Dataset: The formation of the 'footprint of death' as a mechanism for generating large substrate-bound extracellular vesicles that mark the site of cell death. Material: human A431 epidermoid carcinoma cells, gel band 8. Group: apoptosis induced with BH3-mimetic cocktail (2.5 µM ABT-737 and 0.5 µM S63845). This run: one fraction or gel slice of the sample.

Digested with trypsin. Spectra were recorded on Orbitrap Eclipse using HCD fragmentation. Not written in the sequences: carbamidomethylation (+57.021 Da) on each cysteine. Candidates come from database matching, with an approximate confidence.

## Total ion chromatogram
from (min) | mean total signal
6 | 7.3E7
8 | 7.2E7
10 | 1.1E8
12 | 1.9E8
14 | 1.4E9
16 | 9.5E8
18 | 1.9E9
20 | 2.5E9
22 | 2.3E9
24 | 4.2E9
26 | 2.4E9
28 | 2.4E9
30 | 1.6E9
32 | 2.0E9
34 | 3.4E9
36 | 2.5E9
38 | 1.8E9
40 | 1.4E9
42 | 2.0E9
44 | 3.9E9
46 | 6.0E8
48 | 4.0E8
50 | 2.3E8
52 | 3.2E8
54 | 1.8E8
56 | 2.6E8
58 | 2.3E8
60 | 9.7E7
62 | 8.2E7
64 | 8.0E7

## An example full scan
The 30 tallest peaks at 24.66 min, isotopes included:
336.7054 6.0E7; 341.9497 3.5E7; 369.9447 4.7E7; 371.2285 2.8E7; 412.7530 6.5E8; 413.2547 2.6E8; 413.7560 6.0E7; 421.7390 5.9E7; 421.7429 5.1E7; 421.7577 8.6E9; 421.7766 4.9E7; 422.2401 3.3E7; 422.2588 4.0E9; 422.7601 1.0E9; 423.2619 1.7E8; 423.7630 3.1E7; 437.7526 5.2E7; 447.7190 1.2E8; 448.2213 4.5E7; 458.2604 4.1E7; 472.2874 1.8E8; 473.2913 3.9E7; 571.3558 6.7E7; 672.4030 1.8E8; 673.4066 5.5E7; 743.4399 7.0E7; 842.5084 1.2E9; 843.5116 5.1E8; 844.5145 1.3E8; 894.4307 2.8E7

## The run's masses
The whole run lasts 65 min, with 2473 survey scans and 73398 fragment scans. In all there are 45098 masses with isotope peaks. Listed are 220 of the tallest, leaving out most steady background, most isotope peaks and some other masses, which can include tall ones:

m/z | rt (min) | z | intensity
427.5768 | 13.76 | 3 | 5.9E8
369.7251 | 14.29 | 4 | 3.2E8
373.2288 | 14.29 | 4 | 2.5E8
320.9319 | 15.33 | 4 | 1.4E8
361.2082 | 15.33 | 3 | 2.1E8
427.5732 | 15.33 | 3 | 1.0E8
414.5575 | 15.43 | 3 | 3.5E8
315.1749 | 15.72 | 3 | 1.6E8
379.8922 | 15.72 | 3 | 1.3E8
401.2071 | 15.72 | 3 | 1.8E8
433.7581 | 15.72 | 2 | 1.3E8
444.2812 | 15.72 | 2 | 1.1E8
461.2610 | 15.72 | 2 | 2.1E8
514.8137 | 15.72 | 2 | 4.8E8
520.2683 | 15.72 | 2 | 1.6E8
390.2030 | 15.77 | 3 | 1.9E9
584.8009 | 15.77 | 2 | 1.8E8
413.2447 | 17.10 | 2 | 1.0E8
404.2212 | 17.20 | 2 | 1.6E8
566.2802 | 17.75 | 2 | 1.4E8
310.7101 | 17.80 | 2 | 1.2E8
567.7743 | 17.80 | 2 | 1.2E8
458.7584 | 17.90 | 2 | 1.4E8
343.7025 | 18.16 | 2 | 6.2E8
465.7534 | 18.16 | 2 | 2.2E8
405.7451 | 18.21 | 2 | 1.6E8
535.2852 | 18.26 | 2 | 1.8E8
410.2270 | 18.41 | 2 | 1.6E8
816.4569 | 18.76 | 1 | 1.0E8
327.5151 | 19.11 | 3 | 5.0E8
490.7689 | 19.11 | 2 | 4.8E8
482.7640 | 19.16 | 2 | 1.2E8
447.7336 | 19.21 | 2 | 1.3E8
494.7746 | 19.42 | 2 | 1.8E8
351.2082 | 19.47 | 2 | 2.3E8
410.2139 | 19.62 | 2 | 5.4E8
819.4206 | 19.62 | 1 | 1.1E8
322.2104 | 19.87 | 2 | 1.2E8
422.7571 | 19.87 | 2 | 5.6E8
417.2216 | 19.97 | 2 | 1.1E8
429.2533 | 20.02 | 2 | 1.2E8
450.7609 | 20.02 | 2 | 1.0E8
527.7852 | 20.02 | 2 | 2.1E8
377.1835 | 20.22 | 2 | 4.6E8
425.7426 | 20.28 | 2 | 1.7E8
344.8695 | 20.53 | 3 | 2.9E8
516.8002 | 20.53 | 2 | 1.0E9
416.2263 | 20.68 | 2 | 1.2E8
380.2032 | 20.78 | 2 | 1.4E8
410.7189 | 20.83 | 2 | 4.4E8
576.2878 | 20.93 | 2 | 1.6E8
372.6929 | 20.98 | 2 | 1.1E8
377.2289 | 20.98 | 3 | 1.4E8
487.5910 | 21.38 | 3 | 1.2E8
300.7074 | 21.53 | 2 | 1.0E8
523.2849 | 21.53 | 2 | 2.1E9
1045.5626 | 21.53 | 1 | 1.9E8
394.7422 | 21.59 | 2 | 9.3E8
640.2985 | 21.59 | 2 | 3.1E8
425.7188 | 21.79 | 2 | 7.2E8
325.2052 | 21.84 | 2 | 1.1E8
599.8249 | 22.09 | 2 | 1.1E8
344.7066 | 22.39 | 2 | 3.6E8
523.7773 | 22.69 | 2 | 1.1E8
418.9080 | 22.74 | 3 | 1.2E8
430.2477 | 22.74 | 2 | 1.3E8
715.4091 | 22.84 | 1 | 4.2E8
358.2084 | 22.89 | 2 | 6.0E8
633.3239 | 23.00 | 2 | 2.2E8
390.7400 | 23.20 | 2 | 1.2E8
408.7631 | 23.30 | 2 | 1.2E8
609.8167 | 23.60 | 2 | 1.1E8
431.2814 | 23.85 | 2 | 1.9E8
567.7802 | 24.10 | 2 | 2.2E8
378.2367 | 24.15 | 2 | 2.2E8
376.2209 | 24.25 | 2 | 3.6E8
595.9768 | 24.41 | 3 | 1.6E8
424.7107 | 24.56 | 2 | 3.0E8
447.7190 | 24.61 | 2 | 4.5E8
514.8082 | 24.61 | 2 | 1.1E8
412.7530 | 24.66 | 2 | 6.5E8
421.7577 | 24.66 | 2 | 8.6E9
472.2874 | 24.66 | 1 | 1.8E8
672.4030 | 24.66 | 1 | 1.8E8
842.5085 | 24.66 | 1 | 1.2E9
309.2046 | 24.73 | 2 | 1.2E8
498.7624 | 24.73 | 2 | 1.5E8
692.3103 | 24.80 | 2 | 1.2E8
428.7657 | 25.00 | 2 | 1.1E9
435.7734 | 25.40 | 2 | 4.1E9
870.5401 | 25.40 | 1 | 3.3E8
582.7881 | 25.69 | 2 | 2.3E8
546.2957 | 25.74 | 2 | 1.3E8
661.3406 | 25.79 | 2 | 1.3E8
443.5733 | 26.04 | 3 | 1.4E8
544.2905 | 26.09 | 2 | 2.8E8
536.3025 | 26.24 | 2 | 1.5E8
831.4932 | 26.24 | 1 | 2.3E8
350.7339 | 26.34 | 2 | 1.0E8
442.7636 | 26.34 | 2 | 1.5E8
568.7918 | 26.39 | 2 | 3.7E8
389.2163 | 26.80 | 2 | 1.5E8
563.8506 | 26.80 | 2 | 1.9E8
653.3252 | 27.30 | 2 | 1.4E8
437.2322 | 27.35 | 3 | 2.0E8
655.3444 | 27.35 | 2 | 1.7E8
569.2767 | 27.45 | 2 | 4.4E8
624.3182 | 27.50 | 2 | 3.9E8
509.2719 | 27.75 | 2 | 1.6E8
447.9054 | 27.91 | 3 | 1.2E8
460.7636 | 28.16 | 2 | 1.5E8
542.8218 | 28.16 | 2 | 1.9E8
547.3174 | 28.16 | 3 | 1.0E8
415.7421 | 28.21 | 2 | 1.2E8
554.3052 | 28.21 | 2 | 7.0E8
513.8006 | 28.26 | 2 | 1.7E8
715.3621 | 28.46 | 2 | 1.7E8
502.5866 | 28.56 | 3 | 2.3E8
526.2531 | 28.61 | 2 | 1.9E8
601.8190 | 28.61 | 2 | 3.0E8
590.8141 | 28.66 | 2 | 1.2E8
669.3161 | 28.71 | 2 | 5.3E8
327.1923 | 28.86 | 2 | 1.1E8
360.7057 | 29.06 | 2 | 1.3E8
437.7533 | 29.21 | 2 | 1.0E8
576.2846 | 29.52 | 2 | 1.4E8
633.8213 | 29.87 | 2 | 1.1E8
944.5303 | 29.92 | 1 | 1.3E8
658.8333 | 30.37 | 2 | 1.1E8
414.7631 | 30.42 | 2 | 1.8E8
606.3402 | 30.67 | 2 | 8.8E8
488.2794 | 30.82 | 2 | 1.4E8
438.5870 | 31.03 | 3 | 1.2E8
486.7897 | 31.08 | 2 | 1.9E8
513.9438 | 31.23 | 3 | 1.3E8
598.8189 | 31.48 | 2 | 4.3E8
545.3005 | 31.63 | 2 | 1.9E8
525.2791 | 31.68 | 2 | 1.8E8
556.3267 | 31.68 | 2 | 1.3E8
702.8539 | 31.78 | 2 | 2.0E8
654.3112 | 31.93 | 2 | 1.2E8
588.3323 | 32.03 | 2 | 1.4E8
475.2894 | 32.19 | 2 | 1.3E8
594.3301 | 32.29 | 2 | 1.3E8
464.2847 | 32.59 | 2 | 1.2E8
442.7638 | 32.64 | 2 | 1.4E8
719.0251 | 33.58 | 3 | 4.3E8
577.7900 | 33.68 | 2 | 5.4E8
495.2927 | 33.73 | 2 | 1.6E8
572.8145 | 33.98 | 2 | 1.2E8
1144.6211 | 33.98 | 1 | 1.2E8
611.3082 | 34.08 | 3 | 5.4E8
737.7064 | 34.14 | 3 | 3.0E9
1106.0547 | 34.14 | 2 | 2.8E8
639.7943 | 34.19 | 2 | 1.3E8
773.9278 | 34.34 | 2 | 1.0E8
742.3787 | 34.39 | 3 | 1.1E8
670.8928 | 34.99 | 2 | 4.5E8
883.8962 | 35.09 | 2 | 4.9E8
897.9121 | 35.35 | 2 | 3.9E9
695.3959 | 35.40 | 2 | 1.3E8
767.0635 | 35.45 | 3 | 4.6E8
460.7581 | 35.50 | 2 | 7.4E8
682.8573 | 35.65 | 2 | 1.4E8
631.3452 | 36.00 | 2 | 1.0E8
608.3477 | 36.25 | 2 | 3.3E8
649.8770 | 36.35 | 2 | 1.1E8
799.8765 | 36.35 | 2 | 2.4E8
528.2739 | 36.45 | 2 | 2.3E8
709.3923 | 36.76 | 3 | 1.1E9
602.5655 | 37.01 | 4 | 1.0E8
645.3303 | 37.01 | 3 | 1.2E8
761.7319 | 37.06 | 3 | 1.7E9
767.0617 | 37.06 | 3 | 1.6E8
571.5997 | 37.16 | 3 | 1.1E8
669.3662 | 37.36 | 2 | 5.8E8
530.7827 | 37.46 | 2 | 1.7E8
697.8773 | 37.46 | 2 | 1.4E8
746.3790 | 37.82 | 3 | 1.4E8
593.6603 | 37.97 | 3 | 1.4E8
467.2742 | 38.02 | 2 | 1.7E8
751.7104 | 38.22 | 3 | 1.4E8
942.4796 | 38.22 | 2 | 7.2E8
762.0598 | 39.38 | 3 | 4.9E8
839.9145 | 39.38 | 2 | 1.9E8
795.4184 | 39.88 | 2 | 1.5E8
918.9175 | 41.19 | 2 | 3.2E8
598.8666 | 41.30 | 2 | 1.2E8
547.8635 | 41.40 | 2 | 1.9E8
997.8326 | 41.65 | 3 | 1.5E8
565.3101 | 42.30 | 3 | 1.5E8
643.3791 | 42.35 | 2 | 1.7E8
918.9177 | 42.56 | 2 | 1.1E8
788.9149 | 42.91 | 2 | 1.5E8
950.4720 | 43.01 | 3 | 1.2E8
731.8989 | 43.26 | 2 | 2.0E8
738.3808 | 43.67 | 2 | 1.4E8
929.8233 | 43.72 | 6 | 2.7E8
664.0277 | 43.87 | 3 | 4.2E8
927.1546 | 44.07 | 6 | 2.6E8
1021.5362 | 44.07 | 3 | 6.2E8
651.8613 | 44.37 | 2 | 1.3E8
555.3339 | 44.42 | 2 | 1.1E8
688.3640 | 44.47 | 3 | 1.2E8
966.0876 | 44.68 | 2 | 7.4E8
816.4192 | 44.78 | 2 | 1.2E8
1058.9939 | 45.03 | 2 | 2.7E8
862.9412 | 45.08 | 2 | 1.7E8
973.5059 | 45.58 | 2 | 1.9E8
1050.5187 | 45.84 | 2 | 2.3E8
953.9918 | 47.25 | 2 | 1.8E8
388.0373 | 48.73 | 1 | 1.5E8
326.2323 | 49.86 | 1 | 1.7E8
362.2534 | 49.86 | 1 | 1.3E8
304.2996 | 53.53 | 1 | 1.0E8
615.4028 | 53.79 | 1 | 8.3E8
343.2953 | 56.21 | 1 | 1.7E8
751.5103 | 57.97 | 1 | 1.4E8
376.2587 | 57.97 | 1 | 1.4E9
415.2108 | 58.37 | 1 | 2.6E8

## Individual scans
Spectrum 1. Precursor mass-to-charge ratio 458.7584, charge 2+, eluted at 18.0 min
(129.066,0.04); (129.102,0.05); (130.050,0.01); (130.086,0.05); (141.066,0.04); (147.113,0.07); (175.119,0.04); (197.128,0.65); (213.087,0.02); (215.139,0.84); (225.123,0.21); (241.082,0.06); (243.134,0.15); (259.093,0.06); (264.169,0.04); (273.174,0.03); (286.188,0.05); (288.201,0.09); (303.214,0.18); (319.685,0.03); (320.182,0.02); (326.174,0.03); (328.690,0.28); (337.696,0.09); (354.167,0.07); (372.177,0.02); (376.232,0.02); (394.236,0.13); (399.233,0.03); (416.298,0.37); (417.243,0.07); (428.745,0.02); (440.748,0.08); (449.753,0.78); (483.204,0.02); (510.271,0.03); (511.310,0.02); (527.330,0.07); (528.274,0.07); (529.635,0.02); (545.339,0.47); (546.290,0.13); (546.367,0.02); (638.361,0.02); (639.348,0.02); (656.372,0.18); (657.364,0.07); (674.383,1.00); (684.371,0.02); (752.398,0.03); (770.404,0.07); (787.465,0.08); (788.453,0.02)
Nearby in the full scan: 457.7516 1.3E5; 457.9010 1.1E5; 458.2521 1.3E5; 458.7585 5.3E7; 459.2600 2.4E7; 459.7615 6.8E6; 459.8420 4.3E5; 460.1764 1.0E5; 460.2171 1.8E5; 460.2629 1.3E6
Assignment: ELEEIRK (0.98)
From: Ubiquitin-conjugating enzyme E2 L3 (UBE2L3, P68036) (or a close relative)
Peak identities:
129.102,y(1)-H2O
130.086,y(1)-NH3
147.113,y(1)
215.139,a(2)
225.123,b(2)-H2O
241.082,internal EE-H2O
243.134,b(2)
259.093,internal EE
264.169,y(4)-H2O++
273.174,y(4)++
286.188,y(2)-NH3
303.214,y(2)
328.690,y(5)-H2O++
337.696,y(5)++
354.167,b(3)-H2O
372.177,b(3)
394.236,y(6)++
399.233,internal EIR
416.298,y(3)
449.753,parent-H2O++
483.204,b(4)-H2O
527.330,y(4)-H2O
528.274,internal EEIR
545.339,y(4)
656.372,y(5)-H2O
674.383,y(5)
752.398,b(6)-H2O
770.404,b(6)
787.465,y(6)

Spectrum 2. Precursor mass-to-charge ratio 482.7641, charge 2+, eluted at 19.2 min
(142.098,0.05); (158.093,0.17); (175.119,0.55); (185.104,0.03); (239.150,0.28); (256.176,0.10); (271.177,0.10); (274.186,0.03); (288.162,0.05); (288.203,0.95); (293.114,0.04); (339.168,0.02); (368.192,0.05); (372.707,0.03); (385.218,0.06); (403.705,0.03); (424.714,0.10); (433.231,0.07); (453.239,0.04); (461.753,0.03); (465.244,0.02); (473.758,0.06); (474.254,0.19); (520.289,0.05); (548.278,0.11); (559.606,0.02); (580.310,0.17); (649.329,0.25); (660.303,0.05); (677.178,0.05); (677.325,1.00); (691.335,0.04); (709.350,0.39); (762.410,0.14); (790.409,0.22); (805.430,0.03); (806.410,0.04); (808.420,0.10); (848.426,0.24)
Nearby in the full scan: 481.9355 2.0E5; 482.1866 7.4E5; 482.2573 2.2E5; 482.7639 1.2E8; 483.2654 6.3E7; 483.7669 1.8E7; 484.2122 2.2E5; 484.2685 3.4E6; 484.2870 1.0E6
Assignment: VREYELR (0.99)
From: Large ribosomal subunit protein uL5 (RPL11, P62913)
Peak identities:
158.093,y(1)-NH3
175.119,y(1)
239.150,b(2)-NH3
256.176,b(2)
271.177,y(2)-NH3
288.203,y(2)
293.114,internal EY
339.168,b(5)++
368.192,b(3)-NH3
385.218,b(3)
424.714,y(6)-NH3++
433.231,y(6)++
473.758,parent-H2O++
474.254,parent-NH3++
520.289,a(4)
548.278,b(4)
580.310,y(4)
649.329,a(5)
660.303,b(5)-NH3
677.325,b(5)
691.335,y(5)-H2O
709.350,y(5)
762.410,a(6)
790.409,b(6)
848.426,y(6)-NH3

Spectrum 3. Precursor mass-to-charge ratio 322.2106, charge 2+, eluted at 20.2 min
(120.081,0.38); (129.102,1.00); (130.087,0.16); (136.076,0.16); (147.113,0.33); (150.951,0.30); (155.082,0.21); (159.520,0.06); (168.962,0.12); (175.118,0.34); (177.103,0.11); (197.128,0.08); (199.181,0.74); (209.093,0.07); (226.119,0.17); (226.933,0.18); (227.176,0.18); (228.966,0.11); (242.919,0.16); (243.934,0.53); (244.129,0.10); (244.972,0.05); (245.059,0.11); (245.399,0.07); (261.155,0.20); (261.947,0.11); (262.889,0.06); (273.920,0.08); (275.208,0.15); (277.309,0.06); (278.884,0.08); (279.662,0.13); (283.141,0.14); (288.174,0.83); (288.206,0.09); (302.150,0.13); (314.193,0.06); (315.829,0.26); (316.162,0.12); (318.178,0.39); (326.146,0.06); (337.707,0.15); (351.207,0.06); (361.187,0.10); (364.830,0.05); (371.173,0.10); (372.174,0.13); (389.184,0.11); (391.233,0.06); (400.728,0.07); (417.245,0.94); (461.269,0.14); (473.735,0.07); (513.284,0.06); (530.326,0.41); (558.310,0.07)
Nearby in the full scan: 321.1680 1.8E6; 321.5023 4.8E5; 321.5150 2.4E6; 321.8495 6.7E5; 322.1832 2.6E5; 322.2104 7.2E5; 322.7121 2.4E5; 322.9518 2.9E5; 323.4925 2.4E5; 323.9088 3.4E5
Assignment: LLAAAGK (0.70)
From: Ankyrin repeat domain-containing protein 30B (ANKRD30B, Q9BXX2) (or a close relative), if the peptide is right
Peak identities:
129.102,y(1)-H2O
130.087,y(1)-NH3
147.113,y(1)
199.181,a(2)
227.176,b(2)
417.245,y(5)
530.326,y(6)

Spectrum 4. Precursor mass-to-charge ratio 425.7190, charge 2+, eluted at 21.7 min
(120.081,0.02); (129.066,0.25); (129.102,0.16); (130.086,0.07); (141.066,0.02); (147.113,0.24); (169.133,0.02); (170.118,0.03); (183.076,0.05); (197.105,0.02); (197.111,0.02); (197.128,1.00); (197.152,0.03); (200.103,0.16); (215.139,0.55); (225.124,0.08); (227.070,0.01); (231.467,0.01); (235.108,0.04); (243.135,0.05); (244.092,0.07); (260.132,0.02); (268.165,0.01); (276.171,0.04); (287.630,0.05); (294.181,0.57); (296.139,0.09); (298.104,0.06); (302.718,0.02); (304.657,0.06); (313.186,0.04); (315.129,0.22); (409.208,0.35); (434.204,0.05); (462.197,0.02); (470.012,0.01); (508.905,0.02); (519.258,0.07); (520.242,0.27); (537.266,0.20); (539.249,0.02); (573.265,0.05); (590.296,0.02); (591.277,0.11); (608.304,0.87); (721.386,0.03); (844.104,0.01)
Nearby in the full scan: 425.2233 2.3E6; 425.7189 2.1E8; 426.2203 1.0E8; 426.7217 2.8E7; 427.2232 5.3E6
Assignment: EIAQDFK (0.99)
From: Histone H3.3 (H3-3A, P84243) (or a close relative)
Peak identities:
120.081,imm F
129.102,y(1)-H2O
130.086,y(1)-NH3
147.113,y(1)
200.103,internal AQ
215.139,a(2)
225.124,b(2)-H2O
243.135,b(2)
244.092,internal QD
260.132,y(4)-H2O++
276.171,y(2)-H2O
294.181,y(2)
296.139,y(5)-NH3++
304.657,y(5)++
313.186,internal IAQ
315.129,internal AQD
409.208,y(3)
462.197,internal AQDF
519.258,y(4)-H2O
520.242,y(4)-NH3
537.266,y(4)
539.249,b(5)-H2O
590.296,y(5)-H2O
591.277,y(5)-NH3
608.304,y(5)
721.386,y(6)

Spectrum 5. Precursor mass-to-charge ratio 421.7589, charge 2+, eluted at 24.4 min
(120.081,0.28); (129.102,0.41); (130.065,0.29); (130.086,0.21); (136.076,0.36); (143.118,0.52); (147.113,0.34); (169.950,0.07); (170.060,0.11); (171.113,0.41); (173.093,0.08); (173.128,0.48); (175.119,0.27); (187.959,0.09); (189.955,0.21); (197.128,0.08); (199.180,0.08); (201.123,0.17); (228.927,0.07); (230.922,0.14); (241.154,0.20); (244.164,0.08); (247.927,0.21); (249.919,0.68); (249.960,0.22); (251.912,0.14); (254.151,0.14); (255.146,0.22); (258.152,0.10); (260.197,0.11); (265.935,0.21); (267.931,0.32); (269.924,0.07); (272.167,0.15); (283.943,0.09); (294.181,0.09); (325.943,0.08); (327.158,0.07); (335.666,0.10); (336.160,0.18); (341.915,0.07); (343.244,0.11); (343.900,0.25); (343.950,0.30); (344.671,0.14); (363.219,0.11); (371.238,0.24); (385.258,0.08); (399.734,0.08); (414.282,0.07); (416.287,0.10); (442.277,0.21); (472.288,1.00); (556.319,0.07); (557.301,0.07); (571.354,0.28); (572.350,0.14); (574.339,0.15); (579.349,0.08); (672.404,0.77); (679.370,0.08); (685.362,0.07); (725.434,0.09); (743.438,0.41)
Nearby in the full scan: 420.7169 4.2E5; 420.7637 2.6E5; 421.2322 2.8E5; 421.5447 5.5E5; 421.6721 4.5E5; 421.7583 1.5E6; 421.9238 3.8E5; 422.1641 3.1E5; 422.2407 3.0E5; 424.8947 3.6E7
Assignment: VATVSLPR (0.99)
From: Trypsin (P00761, Sus scrofa), a common contaminant
Peak identities:
143.118,a(2)
171.113,b(2)
175.119,y(1)
244.164,a(3)
254.151,b(3)-H2O
255.146,y(2)-NH3
272.167,y(2)
363.219,y(7)-H2O++
385.258,y(3)
472.288,y(4)
571.354,b(6)
672.404,y(6)
725.434,y(7)-H2O
743.438,y(7)

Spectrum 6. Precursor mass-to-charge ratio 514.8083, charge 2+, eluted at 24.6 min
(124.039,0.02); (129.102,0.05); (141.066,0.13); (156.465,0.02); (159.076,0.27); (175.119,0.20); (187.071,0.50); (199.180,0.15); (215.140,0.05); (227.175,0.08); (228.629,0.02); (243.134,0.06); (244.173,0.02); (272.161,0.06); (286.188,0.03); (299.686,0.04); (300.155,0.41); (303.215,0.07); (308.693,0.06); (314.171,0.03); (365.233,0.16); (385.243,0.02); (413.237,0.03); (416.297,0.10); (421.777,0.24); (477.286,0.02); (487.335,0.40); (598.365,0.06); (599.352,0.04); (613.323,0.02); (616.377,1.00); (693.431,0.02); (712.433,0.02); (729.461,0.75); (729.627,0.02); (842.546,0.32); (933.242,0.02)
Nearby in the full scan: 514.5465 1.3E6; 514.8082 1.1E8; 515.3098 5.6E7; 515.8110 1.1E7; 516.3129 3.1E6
Assignment: GELLEAIKR (0.99)
From: Superoxide dismutase [Mn], mitochondrial (SOD2, P04179)
Peak identities:
159.076,a(2)
175.119,y(1)
187.071,b(2)
199.180,internal LL-CO
215.140,internal EL-CO
227.175,internal LL
243.134,internal EL
244.173,y(4)++
272.161,a(3)
286.188,y(2)-NH3
299.686,y(5)-H2O++
300.155,b(3)
303.215,y(2)
308.693,y(5)++
314.171,internal LEA
365.233,y(6)++
385.243,a(4)
413.237,b(4)
416.297,y(3)
421.777,y(7)++
477.286,y(8)-H2O++
487.335,y(4)
598.365,y(5)-H2O
599.352,y(5)-NH3
613.323,b(6)
616.377,y(5)
712.433,y(6)-NH3
729.461,y(6)
842.546,y(7)

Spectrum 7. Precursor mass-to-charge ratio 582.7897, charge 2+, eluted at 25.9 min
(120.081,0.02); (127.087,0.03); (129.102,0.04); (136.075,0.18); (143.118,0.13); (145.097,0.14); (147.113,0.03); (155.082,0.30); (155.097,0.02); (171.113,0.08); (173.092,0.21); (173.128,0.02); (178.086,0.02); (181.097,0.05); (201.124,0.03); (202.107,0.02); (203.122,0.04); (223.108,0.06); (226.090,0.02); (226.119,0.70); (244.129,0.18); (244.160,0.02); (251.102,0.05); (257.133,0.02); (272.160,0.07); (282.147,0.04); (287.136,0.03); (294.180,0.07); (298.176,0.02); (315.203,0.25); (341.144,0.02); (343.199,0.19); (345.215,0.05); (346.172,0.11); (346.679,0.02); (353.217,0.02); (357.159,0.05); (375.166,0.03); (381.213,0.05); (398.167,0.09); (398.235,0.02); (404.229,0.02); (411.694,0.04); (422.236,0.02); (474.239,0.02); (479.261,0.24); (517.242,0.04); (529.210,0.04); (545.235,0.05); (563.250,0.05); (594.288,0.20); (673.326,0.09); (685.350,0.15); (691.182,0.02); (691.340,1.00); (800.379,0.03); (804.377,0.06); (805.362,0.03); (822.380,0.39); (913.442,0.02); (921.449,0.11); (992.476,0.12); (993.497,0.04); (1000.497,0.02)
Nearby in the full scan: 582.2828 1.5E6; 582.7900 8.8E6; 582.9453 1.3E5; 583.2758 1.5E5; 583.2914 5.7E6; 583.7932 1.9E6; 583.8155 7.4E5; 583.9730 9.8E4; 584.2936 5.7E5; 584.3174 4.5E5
Assignment: ATAVMPDGQFK (0.99)
From: Peroxiredoxin-1 (PRDX1, Q06830)
Peak identities:
120.081,imm F
129.102,y(1)-H2O
143.118,internal AV-CO
145.097,a(2)
147.113,y(1)
155.082,b(2)-H2O
171.113,internal AV
173.092,b(2)
226.119,b(3)-H2O
244.129,b(3)
272.160,internal TAV
294.180,y(2)
315.203,a(4)
343.199,b(4)
346.172,y(6)++
398.167,internal PDGQ
404.229,y(3)-H2O
411.694,y(7)++
422.236,y(3)
474.239,b(5)
479.261,y(4)
545.235,internal PDGQF
594.288,y(5)
673.326,y(6)-H2O
691.340,y(6)
804.377,y(7)-H2O
822.380,y(7)
921.449,y(8)
Probably mixed in: YSLDPENPTK, 2+, precursor 582.28. Ions: b(2) 251.102, y(3) 345.215, y(6) 685.350, y(7) 800.379, y(9) 1000.497

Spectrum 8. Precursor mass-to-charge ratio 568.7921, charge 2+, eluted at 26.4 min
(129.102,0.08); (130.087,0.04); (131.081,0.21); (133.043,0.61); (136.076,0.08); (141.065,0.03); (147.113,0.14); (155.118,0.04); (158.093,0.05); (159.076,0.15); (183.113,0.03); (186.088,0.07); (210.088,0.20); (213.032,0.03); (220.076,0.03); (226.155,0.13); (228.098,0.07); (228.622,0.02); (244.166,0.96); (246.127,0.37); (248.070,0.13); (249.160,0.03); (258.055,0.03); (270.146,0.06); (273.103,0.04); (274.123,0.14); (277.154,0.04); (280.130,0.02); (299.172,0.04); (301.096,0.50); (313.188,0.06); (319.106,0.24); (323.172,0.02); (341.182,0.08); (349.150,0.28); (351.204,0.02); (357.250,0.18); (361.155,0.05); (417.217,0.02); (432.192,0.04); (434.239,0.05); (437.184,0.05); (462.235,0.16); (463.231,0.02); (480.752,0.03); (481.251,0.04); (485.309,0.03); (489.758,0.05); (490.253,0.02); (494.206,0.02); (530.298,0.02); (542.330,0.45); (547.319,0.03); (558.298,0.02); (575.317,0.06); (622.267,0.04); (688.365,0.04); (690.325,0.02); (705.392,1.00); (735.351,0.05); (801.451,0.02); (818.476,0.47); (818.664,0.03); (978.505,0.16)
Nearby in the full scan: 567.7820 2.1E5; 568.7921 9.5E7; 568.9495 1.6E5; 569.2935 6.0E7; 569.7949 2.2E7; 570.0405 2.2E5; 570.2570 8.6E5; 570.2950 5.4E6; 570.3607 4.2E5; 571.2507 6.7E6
Assignment: ASCLYGQLPK (0.99)
From: Glutathione S-transferase P (GSTP1, P09211)
Peak identities:
129.102,y(1)-H2O
130.087,y(1)-NH3
131.081,a(2)
133.043,imm C(cam)
136.076,imm Y
141.065,b(2)-H2O
147.113,y(1)
158.093,internal GQ-CO
159.076,b(2)
186.088,internal GQ
220.076,internal SC-CO
226.155,y(2)-H2O
244.166,y(2)
246.127,internal CL-CO
248.070,internal SC
249.160,internal LY-CO
274.123,internal CL
277.154,internal LY
299.172,internal GQL
301.096,b(3)-H2O
319.106,b(3)
349.150,internal YGQ
357.250,y(3)
361.155,internal SCL
432.192,b(4)
437.184,internal CLY
462.235,internal LYGQ
485.309,y(4)
489.758,y(8)++
494.206,internal CLYG
542.330,y(5)
688.365,y(6)-NH3
705.392,y(6)
801.451,y(7)-NH3
818.476,y(7)
978.505,y(8)

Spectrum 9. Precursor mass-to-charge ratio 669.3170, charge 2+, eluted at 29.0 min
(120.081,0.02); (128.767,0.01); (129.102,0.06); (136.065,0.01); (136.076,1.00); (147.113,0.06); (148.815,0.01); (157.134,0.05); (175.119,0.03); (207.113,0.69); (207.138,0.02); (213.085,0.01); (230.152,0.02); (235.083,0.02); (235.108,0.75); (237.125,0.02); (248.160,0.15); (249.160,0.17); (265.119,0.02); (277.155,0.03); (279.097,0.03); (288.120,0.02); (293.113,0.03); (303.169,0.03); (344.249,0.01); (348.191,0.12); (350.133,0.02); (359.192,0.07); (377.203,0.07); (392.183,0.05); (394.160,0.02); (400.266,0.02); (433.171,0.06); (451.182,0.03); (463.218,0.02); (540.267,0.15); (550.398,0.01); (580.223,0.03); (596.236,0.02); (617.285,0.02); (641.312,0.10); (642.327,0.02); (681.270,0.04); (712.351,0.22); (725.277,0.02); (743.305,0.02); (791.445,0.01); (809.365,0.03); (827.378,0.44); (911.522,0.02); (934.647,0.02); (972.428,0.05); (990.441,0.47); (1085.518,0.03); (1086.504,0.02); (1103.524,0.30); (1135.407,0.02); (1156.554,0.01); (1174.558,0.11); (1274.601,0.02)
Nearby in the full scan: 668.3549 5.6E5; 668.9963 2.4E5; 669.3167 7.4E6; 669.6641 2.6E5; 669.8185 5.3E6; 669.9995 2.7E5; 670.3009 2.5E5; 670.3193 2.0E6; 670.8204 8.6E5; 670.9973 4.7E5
Assignment: YALYDATYETK (0.99)
From: Cofilin-1 (CFL1, P23528) (or a close relative)
Peak identities:
129.102,y(1)-H2O
136.076,imm Y
147.113,y(1)
207.113,a(2)
230.152,y(2)-H2O
235.108,b(2)
237.125,internal TY-CO
248.160,y(2)
249.160,internal LY-CO
265.119,internal TY
277.155,internal LY
279.097,internal YD
288.120,internal DAT
293.113,internal YE
348.191,b(3)
350.133,internal YDA
359.192,y(3)-H2O
377.203,y(3)
392.183,internal LYD
394.160,internal TYE
451.182,internal YDAT
463.218,internal ALYD
540.267,y(4)
641.312,y(5)
712.351,y(6)
809.365,y(7)-H2O
827.378,y(7)
972.428,y(8)-H2O
990.441,y(8)
1085.518,y(9)-H2O
1086.504,y(9)-NH3
1103.524,y(9)
1156.554,y(10)-H2O
1174.558,y(10)

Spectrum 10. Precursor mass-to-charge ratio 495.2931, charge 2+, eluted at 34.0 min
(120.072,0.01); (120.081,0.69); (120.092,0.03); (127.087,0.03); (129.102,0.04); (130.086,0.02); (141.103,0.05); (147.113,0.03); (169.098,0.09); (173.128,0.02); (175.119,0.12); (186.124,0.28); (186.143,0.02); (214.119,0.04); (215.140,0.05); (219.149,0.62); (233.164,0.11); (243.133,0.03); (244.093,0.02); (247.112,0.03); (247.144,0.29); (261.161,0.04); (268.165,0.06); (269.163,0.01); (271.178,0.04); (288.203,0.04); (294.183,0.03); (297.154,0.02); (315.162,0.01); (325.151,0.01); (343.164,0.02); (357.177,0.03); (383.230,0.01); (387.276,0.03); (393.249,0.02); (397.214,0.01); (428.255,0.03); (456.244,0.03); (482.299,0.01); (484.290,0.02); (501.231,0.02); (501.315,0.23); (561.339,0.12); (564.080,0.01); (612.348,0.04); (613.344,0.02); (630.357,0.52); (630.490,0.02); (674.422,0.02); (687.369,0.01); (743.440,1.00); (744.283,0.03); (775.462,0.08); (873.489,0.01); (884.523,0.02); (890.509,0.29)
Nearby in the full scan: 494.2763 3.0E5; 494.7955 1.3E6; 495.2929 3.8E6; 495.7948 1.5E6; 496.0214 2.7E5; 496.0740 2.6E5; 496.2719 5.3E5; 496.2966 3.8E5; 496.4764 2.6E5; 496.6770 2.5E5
Assignment: VFLENVIR (0.99)
From: Histone H4 (H4C1, P62805)
Peak identities:
120.081,imm F
175.119,y(1)
186.124,internal NV-CO
214.119,internal NV
215.140,internal LE-CO
219.149,a(2)
233.164,internal FL-CO
243.133,internal LE
244.093,internal EN
247.144,b(2)
261.161,internal FL
271.178,y(2)-NH3
288.203,y(2)
325.151,internal ENV-H2O
343.164,internal ENV
357.177,internal LEN
387.276,y(3)
456.244,internal LENV
484.290,y(4)-NH3
501.315,y(4)
612.348,y(5)-H2O
630.357,y(5)
743.440,y(6)
873.489,y(7)-NH3
890.509,y(7)

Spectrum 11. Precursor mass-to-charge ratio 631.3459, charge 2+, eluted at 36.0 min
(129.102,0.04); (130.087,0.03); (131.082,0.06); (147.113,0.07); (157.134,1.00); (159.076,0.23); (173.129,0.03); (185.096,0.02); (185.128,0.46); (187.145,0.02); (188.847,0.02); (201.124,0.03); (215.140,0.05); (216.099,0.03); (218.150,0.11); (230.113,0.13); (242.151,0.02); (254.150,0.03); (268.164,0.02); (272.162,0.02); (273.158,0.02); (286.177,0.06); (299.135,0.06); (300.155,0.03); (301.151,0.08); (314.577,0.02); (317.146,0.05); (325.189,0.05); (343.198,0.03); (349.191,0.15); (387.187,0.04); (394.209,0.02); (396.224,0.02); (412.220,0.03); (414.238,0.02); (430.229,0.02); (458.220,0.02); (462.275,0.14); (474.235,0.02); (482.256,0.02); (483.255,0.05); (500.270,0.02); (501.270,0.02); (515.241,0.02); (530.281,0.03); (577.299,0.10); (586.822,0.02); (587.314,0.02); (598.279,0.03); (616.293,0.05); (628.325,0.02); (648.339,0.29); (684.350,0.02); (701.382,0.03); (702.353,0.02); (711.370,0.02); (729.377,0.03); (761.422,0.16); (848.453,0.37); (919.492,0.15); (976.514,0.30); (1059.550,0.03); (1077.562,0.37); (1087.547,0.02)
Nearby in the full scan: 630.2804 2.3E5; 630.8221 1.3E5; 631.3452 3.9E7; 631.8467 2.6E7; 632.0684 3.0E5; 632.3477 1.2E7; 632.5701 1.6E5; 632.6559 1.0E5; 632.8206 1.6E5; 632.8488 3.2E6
Assignment: AITGASLADIMAK (0.99)
From: Large ribosomal subunit protein eL24 (RPL24, P83731)
Peak identities:
129.102,y(1)-H2O
130.087,y(1)-NH3
131.082,internal TG-CO
147.113,y(1)
157.134,a(2)
159.076,internal TG
185.128,b(2)
187.145,internal IT-CO
201.124,y(2)-NH3
215.140,internal IT
216.099,internal GAS
218.150,y(2)
230.113,internal TGA
254.150,internal ITG-H2O
268.164,b(3)-H2O
272.162,internal ITG
286.177,b(3)
300.155,internal LAD
317.146,internal TGAS
325.189,b(4)-H2O
343.198,b(4)
349.191,y(3)
387.187,internal SLAD
396.224,b(5)-H2O
414.238,b(5)
462.275,y(4)
483.255,b(6)-H2O
501.270,b(6)
530.281,y(11)-H2O++
577.299,y(5)
586.822,y(12)-H2O++
587.314,y(12)-NH3++
648.339,y(6)
761.422,y(7)
848.453,y(8)
919.492,y(9)
976.514,y(10)
1059.550,y(11)-H2O
1077.562,y(11)

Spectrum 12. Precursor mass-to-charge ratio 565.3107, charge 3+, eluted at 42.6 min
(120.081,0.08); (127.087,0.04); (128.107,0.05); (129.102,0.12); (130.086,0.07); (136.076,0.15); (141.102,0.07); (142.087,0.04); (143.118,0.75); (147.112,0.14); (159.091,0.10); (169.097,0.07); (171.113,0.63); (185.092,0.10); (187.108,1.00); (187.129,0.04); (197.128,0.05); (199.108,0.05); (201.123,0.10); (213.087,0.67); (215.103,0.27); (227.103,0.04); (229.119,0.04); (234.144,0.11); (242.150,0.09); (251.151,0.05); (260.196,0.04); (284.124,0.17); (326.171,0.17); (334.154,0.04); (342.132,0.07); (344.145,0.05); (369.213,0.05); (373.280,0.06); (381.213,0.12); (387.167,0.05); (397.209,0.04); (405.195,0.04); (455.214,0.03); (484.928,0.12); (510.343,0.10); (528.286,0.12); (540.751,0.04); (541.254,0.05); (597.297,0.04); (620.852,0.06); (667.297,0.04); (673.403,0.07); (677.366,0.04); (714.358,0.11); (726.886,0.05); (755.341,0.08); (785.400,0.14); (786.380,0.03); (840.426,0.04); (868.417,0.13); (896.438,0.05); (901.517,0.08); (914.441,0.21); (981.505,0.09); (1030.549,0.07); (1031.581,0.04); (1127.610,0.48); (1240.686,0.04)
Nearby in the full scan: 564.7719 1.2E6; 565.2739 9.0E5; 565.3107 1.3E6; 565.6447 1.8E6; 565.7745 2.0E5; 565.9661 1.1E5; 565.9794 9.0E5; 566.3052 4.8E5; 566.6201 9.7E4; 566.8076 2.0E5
Assignment: GLAPDLPEDLYHLIK (0.99)
From: Small ribosomal subunit protein uS15 (RPS13, P62277)
Peak identities:
129.102,y(1)-H2O
130.086,y(1)-NH3
136.076,imm Y
143.118,a(2)
147.112,y(1)
171.113,b(2)
242.150,b(3)
260.196,y(2)
284.124,internal APD
326.171,internal PDL
342.132,internal PED
373.280,y(3)
397.209,internal LAPD
455.214,internal DLPE
484.928,y(12)+++
510.343,y(4)
620.852,y(10)++
667.297,internal PDLPED
673.403,y(5)
726.886,y(12)++
901.517,y(7)
1030.549,y(8)
1127.610,y(9)
1240.686,y(10)
Probably mixed in: DVEAWFFSK, 2+, precursor 564.77. Ions: b(2) 215.103, y(2) 234.144, b(3) 344.145, y(3) 381.213, y(5) 714.358, y(6) 785.400, y(7) 914.441

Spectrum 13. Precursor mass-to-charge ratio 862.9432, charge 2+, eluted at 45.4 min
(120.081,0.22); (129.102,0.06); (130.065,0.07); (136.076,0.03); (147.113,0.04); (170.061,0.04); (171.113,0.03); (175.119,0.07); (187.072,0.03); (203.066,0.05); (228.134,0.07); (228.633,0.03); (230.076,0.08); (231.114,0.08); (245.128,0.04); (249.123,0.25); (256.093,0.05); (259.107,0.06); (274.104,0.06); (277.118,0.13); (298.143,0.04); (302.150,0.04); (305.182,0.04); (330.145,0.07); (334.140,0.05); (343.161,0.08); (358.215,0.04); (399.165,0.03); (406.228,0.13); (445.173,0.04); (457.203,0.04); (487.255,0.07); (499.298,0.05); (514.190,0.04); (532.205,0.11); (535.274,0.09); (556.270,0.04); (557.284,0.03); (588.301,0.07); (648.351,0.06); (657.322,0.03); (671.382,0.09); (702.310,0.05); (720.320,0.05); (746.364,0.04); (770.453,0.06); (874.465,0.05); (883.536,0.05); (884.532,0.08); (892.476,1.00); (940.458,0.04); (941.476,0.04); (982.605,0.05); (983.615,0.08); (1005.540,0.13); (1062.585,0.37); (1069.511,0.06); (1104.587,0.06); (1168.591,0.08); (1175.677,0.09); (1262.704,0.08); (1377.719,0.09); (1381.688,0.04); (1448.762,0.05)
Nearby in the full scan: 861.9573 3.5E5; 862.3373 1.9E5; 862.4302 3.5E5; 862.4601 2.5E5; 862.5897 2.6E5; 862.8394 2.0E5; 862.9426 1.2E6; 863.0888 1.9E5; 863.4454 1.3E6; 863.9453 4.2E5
Assignment: EFADSLGIPFLETSAK (0.99)
From: Ras-related protein Rab-1A (RAB1A, P62820) (or a close relative)
Peak identities:
120.081,imm F
129.102,y(1)-H2O
147.113,y(1)
171.113,internal LG
187.072,internal AD
245.128,internal PF
249.123,a(2)
256.093,internal ADS-H2O
259.107,b(2)-H2O
274.104,internal ADS
277.118,b(2)
305.182,y(3)
330.145,b(3)-H2O
334.140,internal FAD
358.215,internal IPF
406.228,y(4)
445.173,b(4)-H2O
487.255,internal PFLE
532.205,b(5)-H2O
535.274,y(5)
588.301,internal PFLET
648.351,y(6)
702.310,b(7)-H2O
720.320,b(7)
874.465,y(8)-H2O
892.476,y(8)
1062.585,y(10)
1175.677,y(11)
1262.704,y(12)
1377.719,y(13)
1448.762,y(14)
Probably mixed in: SDFYDIVLVATPLNR, 2+, precursor 861.96. Ions: y(1) 175.119, b(2) 203.066, y(4) 499.298, y(6) 671.382, y(7) 770.453, y(8) 883.536, y(9) 982.605

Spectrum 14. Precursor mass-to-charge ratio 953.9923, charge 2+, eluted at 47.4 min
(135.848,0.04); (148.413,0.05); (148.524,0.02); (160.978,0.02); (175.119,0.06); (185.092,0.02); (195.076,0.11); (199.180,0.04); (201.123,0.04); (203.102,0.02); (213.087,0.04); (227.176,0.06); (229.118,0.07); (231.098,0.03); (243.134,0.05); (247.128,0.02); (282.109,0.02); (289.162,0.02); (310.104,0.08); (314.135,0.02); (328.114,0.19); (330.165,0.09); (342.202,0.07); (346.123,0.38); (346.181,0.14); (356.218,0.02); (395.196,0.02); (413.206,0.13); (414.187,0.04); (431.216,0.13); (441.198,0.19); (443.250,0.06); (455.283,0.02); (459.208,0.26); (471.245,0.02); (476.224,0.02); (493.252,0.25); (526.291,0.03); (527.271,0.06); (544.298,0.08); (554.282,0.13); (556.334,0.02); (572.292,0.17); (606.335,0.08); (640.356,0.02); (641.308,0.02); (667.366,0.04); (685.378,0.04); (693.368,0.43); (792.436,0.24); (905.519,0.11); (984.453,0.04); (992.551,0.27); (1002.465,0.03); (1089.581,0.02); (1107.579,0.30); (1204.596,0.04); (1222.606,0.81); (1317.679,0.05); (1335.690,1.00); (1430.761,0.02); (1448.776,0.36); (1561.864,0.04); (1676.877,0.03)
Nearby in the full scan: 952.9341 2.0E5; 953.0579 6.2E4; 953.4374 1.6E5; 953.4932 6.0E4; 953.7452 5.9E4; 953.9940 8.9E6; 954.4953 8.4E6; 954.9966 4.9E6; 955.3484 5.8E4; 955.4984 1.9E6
Assignment: ETDLLLDDSLVSIFGNR (0.99)
From: Peroxiredoxin-5, mitochondrial (PRDX5, P30044)
Peak identities:
175.119,y(1)
199.180,internal LL-CO
201.123,internal SL
203.102,a(2)
213.087,b(2)-H2O
227.176,internal LL
229.118,internal DL
231.098,b(2)
289.162,y(2)
328.114,b(3)-H2O
330.165,internal TDL
342.202,internal DLL
346.123,b(3)
346.181,y(3)
431.216,a(4)
441.198,b(4)-H2O
443.250,internal TDLL
455.283,internal DLLL
459.208,b(4)
476.224,y(4)-NH3
493.252,y(4)
544.298,a(5)
554.282,b(5)-H2O
572.292,b(5)
606.335,y(5)
667.366,b(6)-H2O
685.378,b(6)
693.368,y(6)
792.436,y(7)
905.519,y(8)
984.453,b(9)-H2O
992.551,y(9)
1002.465,b(9)
1107.579,y(10)
1204.596,y(11)-H2O
1222.606,y(11)
1317.679,y(12)-H2O
1335.690,y(12)
1430.761,y(13)-H2O
1448.776,y(13)
1561.864,y(14)
1676.877,y(15)

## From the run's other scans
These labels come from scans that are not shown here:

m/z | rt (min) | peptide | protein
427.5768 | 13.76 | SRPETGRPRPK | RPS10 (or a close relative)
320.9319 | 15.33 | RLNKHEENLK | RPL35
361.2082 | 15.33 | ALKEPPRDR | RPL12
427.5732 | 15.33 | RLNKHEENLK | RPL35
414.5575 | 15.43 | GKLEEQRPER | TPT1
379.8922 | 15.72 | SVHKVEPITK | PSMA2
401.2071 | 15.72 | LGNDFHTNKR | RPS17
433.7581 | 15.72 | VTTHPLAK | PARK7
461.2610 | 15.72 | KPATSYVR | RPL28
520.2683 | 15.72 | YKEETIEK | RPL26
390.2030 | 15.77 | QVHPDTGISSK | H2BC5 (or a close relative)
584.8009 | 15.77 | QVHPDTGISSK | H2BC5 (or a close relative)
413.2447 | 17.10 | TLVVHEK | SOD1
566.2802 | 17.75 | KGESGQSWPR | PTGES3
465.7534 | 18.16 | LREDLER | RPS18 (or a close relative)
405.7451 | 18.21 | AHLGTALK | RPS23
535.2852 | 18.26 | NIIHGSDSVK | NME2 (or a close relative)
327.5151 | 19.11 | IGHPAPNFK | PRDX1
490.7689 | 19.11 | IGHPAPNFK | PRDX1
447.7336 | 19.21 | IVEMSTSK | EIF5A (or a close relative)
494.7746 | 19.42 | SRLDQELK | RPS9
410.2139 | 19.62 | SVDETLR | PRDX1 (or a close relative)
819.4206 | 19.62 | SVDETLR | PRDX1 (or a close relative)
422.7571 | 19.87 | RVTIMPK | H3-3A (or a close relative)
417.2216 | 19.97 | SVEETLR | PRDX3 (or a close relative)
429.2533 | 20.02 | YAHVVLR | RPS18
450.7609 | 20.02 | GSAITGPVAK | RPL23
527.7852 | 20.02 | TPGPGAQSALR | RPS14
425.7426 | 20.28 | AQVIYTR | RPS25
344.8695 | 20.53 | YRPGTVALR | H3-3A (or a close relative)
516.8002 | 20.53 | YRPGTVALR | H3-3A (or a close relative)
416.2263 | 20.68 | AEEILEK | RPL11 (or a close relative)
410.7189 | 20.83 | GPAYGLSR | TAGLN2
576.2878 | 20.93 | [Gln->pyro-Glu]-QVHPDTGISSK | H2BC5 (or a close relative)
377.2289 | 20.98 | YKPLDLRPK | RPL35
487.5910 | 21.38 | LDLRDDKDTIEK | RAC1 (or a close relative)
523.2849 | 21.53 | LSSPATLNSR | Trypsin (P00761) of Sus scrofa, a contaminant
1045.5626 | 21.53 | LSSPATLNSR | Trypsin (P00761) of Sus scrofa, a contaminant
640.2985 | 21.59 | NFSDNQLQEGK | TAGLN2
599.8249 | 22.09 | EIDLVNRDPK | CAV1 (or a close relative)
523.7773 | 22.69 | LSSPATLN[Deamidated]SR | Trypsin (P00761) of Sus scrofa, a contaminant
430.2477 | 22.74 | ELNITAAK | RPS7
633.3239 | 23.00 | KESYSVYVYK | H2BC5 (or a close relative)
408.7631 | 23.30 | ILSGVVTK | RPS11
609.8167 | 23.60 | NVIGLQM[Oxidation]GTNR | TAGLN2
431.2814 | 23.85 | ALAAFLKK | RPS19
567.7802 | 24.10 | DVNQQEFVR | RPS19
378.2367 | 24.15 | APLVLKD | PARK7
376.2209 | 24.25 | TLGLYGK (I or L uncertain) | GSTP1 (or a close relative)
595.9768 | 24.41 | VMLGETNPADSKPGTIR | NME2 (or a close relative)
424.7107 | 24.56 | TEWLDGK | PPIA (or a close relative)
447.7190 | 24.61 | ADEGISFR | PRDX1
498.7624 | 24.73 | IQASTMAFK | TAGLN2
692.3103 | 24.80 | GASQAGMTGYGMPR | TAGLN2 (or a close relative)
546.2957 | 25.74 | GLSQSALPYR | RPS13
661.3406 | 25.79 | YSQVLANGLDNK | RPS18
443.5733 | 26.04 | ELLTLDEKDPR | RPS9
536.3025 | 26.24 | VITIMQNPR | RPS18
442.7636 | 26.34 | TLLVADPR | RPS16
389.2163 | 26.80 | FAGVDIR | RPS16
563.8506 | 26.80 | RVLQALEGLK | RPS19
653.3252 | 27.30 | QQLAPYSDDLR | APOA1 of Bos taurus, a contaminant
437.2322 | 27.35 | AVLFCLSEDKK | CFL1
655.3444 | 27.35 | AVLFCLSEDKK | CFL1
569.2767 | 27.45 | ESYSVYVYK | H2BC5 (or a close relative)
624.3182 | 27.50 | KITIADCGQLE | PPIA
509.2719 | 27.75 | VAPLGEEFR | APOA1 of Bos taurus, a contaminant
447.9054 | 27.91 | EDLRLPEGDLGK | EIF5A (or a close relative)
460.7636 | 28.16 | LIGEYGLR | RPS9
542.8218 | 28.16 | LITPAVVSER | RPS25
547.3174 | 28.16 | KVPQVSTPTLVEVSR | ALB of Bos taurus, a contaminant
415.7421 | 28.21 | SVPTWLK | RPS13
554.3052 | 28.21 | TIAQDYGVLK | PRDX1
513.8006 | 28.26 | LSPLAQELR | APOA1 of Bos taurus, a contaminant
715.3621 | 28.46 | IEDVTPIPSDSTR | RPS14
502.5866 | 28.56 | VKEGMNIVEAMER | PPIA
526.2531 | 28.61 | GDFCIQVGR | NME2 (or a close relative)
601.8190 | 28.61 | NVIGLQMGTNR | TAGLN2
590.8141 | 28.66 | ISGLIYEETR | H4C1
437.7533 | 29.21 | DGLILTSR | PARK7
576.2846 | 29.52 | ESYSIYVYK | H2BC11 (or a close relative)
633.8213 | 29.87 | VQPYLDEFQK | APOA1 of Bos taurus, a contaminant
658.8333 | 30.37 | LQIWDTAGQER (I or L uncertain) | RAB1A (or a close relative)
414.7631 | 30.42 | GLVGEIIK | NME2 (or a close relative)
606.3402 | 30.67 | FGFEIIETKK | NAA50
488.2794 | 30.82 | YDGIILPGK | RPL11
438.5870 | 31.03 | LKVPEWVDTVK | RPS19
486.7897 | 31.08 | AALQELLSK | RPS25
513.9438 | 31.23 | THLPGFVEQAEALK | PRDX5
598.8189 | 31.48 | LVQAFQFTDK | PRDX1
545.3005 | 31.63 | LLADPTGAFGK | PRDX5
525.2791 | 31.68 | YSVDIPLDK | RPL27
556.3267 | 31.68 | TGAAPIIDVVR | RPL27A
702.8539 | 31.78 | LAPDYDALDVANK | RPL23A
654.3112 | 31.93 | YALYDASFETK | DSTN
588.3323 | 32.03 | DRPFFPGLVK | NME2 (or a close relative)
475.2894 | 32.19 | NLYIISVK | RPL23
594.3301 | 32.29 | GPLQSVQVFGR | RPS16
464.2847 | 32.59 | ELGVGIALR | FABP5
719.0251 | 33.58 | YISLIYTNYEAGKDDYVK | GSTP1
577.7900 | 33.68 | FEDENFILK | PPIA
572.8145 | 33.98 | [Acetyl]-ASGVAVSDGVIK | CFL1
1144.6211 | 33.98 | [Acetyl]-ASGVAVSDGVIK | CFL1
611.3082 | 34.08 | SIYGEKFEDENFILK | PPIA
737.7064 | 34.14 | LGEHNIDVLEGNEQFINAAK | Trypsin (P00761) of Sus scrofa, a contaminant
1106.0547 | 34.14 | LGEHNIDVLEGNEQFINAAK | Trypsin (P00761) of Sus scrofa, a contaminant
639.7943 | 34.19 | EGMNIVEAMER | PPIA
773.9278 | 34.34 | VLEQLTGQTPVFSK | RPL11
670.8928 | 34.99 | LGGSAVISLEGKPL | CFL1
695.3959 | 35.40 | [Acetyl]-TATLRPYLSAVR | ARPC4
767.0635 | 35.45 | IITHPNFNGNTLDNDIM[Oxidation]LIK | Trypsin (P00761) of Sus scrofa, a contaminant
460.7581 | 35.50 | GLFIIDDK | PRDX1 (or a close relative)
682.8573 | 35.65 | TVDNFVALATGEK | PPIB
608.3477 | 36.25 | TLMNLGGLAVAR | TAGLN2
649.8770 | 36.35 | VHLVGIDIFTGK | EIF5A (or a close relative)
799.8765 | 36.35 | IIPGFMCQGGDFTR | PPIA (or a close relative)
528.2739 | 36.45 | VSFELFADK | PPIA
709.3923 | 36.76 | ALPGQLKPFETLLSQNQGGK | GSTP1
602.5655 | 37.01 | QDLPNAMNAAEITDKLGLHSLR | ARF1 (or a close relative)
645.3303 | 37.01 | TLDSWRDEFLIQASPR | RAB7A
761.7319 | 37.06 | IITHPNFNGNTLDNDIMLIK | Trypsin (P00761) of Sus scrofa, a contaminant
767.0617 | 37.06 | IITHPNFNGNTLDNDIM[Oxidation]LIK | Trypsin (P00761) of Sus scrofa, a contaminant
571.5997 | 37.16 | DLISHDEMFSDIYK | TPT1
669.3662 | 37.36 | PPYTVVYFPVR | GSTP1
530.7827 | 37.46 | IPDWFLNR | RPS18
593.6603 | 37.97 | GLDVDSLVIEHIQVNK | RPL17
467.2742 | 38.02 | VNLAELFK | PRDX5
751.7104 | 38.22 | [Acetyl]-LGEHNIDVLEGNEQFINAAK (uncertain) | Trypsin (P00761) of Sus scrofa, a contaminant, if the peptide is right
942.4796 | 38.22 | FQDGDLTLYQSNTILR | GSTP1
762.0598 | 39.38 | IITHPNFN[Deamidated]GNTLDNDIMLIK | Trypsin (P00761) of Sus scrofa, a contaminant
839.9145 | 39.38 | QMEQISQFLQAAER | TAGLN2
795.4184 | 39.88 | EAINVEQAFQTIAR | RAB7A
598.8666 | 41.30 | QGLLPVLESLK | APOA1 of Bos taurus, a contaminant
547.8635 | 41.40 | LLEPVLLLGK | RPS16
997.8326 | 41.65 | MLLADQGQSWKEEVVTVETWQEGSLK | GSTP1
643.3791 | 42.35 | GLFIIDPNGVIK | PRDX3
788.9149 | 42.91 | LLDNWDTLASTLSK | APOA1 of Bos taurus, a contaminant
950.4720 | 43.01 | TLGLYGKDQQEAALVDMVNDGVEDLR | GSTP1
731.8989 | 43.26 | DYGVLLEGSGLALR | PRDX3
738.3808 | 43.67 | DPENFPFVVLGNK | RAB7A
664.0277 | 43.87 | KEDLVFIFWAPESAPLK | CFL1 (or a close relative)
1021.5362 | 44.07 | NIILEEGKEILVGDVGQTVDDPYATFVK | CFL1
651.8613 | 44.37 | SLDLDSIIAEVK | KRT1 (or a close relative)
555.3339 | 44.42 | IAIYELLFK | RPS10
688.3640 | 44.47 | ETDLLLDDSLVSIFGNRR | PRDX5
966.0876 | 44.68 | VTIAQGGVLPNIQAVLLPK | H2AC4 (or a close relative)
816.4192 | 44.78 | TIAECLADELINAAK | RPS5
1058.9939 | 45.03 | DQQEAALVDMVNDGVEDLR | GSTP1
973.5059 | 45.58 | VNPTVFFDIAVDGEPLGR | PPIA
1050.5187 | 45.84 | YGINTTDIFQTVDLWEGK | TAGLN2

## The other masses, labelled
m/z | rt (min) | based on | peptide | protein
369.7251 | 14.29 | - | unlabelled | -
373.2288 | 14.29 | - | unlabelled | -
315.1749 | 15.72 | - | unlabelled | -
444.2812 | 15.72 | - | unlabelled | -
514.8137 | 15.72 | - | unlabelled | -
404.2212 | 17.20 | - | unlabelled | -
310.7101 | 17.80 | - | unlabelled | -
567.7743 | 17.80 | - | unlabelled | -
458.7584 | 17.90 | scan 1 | ELEEIRK | UBE2L3 (or a close relative)
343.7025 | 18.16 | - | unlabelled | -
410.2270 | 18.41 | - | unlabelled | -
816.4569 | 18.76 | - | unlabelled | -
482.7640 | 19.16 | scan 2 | VREYELR | RPL11
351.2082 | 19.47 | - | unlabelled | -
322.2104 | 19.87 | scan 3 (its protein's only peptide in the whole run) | LLAAAGK (uncertain) | ANKRD30B (or a close relative), if the peptide is right (rests on one peptide)
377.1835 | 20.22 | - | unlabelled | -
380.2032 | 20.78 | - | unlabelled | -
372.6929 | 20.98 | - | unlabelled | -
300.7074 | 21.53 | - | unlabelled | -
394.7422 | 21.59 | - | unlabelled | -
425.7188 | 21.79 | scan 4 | EIAQDFK | H3-3A (or a close relative)
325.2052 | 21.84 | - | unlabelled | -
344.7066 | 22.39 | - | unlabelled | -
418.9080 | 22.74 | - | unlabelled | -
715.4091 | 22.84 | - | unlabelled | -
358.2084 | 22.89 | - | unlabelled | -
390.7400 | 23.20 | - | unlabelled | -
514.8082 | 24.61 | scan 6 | GELLEAIKR | SOD2
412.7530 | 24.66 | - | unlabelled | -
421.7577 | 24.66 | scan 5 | VATVSLPR | Trypsin (P00761) of Sus scrofa, a contaminant
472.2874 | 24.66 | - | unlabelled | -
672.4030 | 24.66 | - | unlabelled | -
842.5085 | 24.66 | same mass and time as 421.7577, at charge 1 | VATVSLPR | Trypsin (P00761) of Sus scrofa, a contaminant
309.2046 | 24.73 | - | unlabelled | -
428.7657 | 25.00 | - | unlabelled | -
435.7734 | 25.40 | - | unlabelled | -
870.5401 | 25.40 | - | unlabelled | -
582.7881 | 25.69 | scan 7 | ATAVMPDGQFK | PRDX1
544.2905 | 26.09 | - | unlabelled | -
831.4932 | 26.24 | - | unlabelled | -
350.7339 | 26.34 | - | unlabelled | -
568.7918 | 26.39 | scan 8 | ASCLYGQLPK | GSTP1
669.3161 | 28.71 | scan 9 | YALYDATYETK | CFL1 (or a close relative)
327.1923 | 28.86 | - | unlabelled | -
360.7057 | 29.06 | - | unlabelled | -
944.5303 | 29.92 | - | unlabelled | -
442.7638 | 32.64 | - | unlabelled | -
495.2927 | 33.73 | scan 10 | VFLENVIR | H4C1
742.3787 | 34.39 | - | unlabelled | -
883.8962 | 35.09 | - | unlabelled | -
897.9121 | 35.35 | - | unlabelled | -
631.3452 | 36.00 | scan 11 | AITGASLADIMAK | RPL24
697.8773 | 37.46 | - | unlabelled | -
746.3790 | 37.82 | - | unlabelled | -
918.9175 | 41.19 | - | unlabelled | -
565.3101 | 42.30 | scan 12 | GLAPDLPEDLYHLIK | RPS13
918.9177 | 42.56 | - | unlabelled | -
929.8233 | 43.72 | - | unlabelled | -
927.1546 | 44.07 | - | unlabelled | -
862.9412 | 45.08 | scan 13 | EFADSLGIPFLETSAK | RAB1A (or a close relative)
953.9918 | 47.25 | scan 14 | ETDLLLDDSLVSIFGNR | PRDX5
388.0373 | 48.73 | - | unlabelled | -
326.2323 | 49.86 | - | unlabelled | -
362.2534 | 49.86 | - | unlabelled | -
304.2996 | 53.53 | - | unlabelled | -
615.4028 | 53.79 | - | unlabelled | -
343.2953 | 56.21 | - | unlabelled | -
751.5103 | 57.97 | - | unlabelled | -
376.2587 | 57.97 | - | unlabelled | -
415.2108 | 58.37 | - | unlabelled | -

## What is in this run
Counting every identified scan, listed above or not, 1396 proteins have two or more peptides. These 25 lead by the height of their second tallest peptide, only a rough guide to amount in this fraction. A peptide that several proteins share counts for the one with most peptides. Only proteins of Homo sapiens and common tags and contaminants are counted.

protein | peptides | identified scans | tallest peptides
Trypsin (P00761, Sus scrofa), a common contaminant | 19 | 229 | 8.6E9 3.0E9 2.1E9
Histone H2B type 1-D (H2BC5, P58876) (or a close relative) | 10 | 79 | 1.9E9 1.9E9 7.9E8
Histone H2A type 1-B/E (H2AC4, P04908) (or a close relative) | 8 | 49 | 2.2E9 1.0E9 7.4E8
Histone H3.3 (H3-3A, P84243) | 10 | 37 | 1.3E9 1.0E9 7.2E8
Glutathione S-transferase P (GSTP1, P09211) | 25 | 179 | 1.1E9 7.2E8 5.8E8
Peroxiredoxin-1 (PRDX1, Q06830) | 24 | 140 | 7.4E8 7.0E8 5.4E8
Peptidyl-prolyl cis-trans isomerase A (PPIA, P62937) | 19 | 161 | 9.0E8 5.4E8 5.4E8
Cofilin-1 (CFL1, P23528) | 24 | 128 | 6.2E8 5.3E8 4.5E8
Transgelin-2 (TAGLN2, P37802) | 22 | 99 | 4.4E8 3.9E8 3.3E8
Small ribosomal subunit protein eS10 (RPS10, P46783) | 15 | 53 | 5.9E8 3.7E8 1.1E8
Large ribosomal subunit protein uL11 (RPL12, P30050) | 10 | 35 | 2.6E8 2.1E8 2.0E8
Isoform 3 of Nucleoside diphosphate kinase B (NME2, P22392-2) (or a close relative) | 21 | 81 | 2.5E8 1.9E8 1.8E8
Peroxiredoxin-5, mitochondrial (PRDX5, P30044) | 16 | 66 | 2.9E8 1.9E8 1.8E8
Small ribosomal subunit protein eS19 (RPS19, P39019) | 15 | 51 | 2.2E8 1.9E8 1.9E8
Small ribosomal subunit protein eS25 (RPS25, P62851) | 9 | 21 | 1.9E8 1.9E8 1.7E8
Small ribosomal subunit protein uS4 (RPS9, P46781) | 19 | 38 | 1.8E8 1.8E8 1.5E8
Thioredoxin-dependent peroxide reductase, mitochondrial (PRDX3, P30048) | 16 | 71 | 2.0E8 1.7E8 1.2E8
Small ribosomal subunit protein uS13 (RPS18, P62269) | 17 | 44 | 2.2E8 1.7E8 1.5E8
Small ribosomal subunit protein uS11 (RPS14, P62263) | 13 | 37 | 2.1E8 1.7E8 7.4E7
Apolipoprotein A-I (APOA1, P15497, Bos taurus), a common contaminant | 35 | 93 | 1.7E8 1.6E8 1.5E8
Ras-related protein Rab-1A (RAB1A, P62820) | 18 | 45 | 1.7E8 1.6E8 1.1E8
Small ribosomal subunit protein uS9 (RPS16, P62249) | 14 | 48 | 1.9E8 1.5E8 1.5E8
Small ribosomal subunit protein uS15 (RPS13, P62277) | 20 | 46 | 1.7E8 1.5E8 1.3E8
Histone H4 (H4C1, P62805) | 13 | 39 | 1.6E8 1.5E8 1.2E8
Parkinson disease protein 7 (PARK7, Q99497) | 25 | 75 | 2.2E8 1.4E8 1.3E8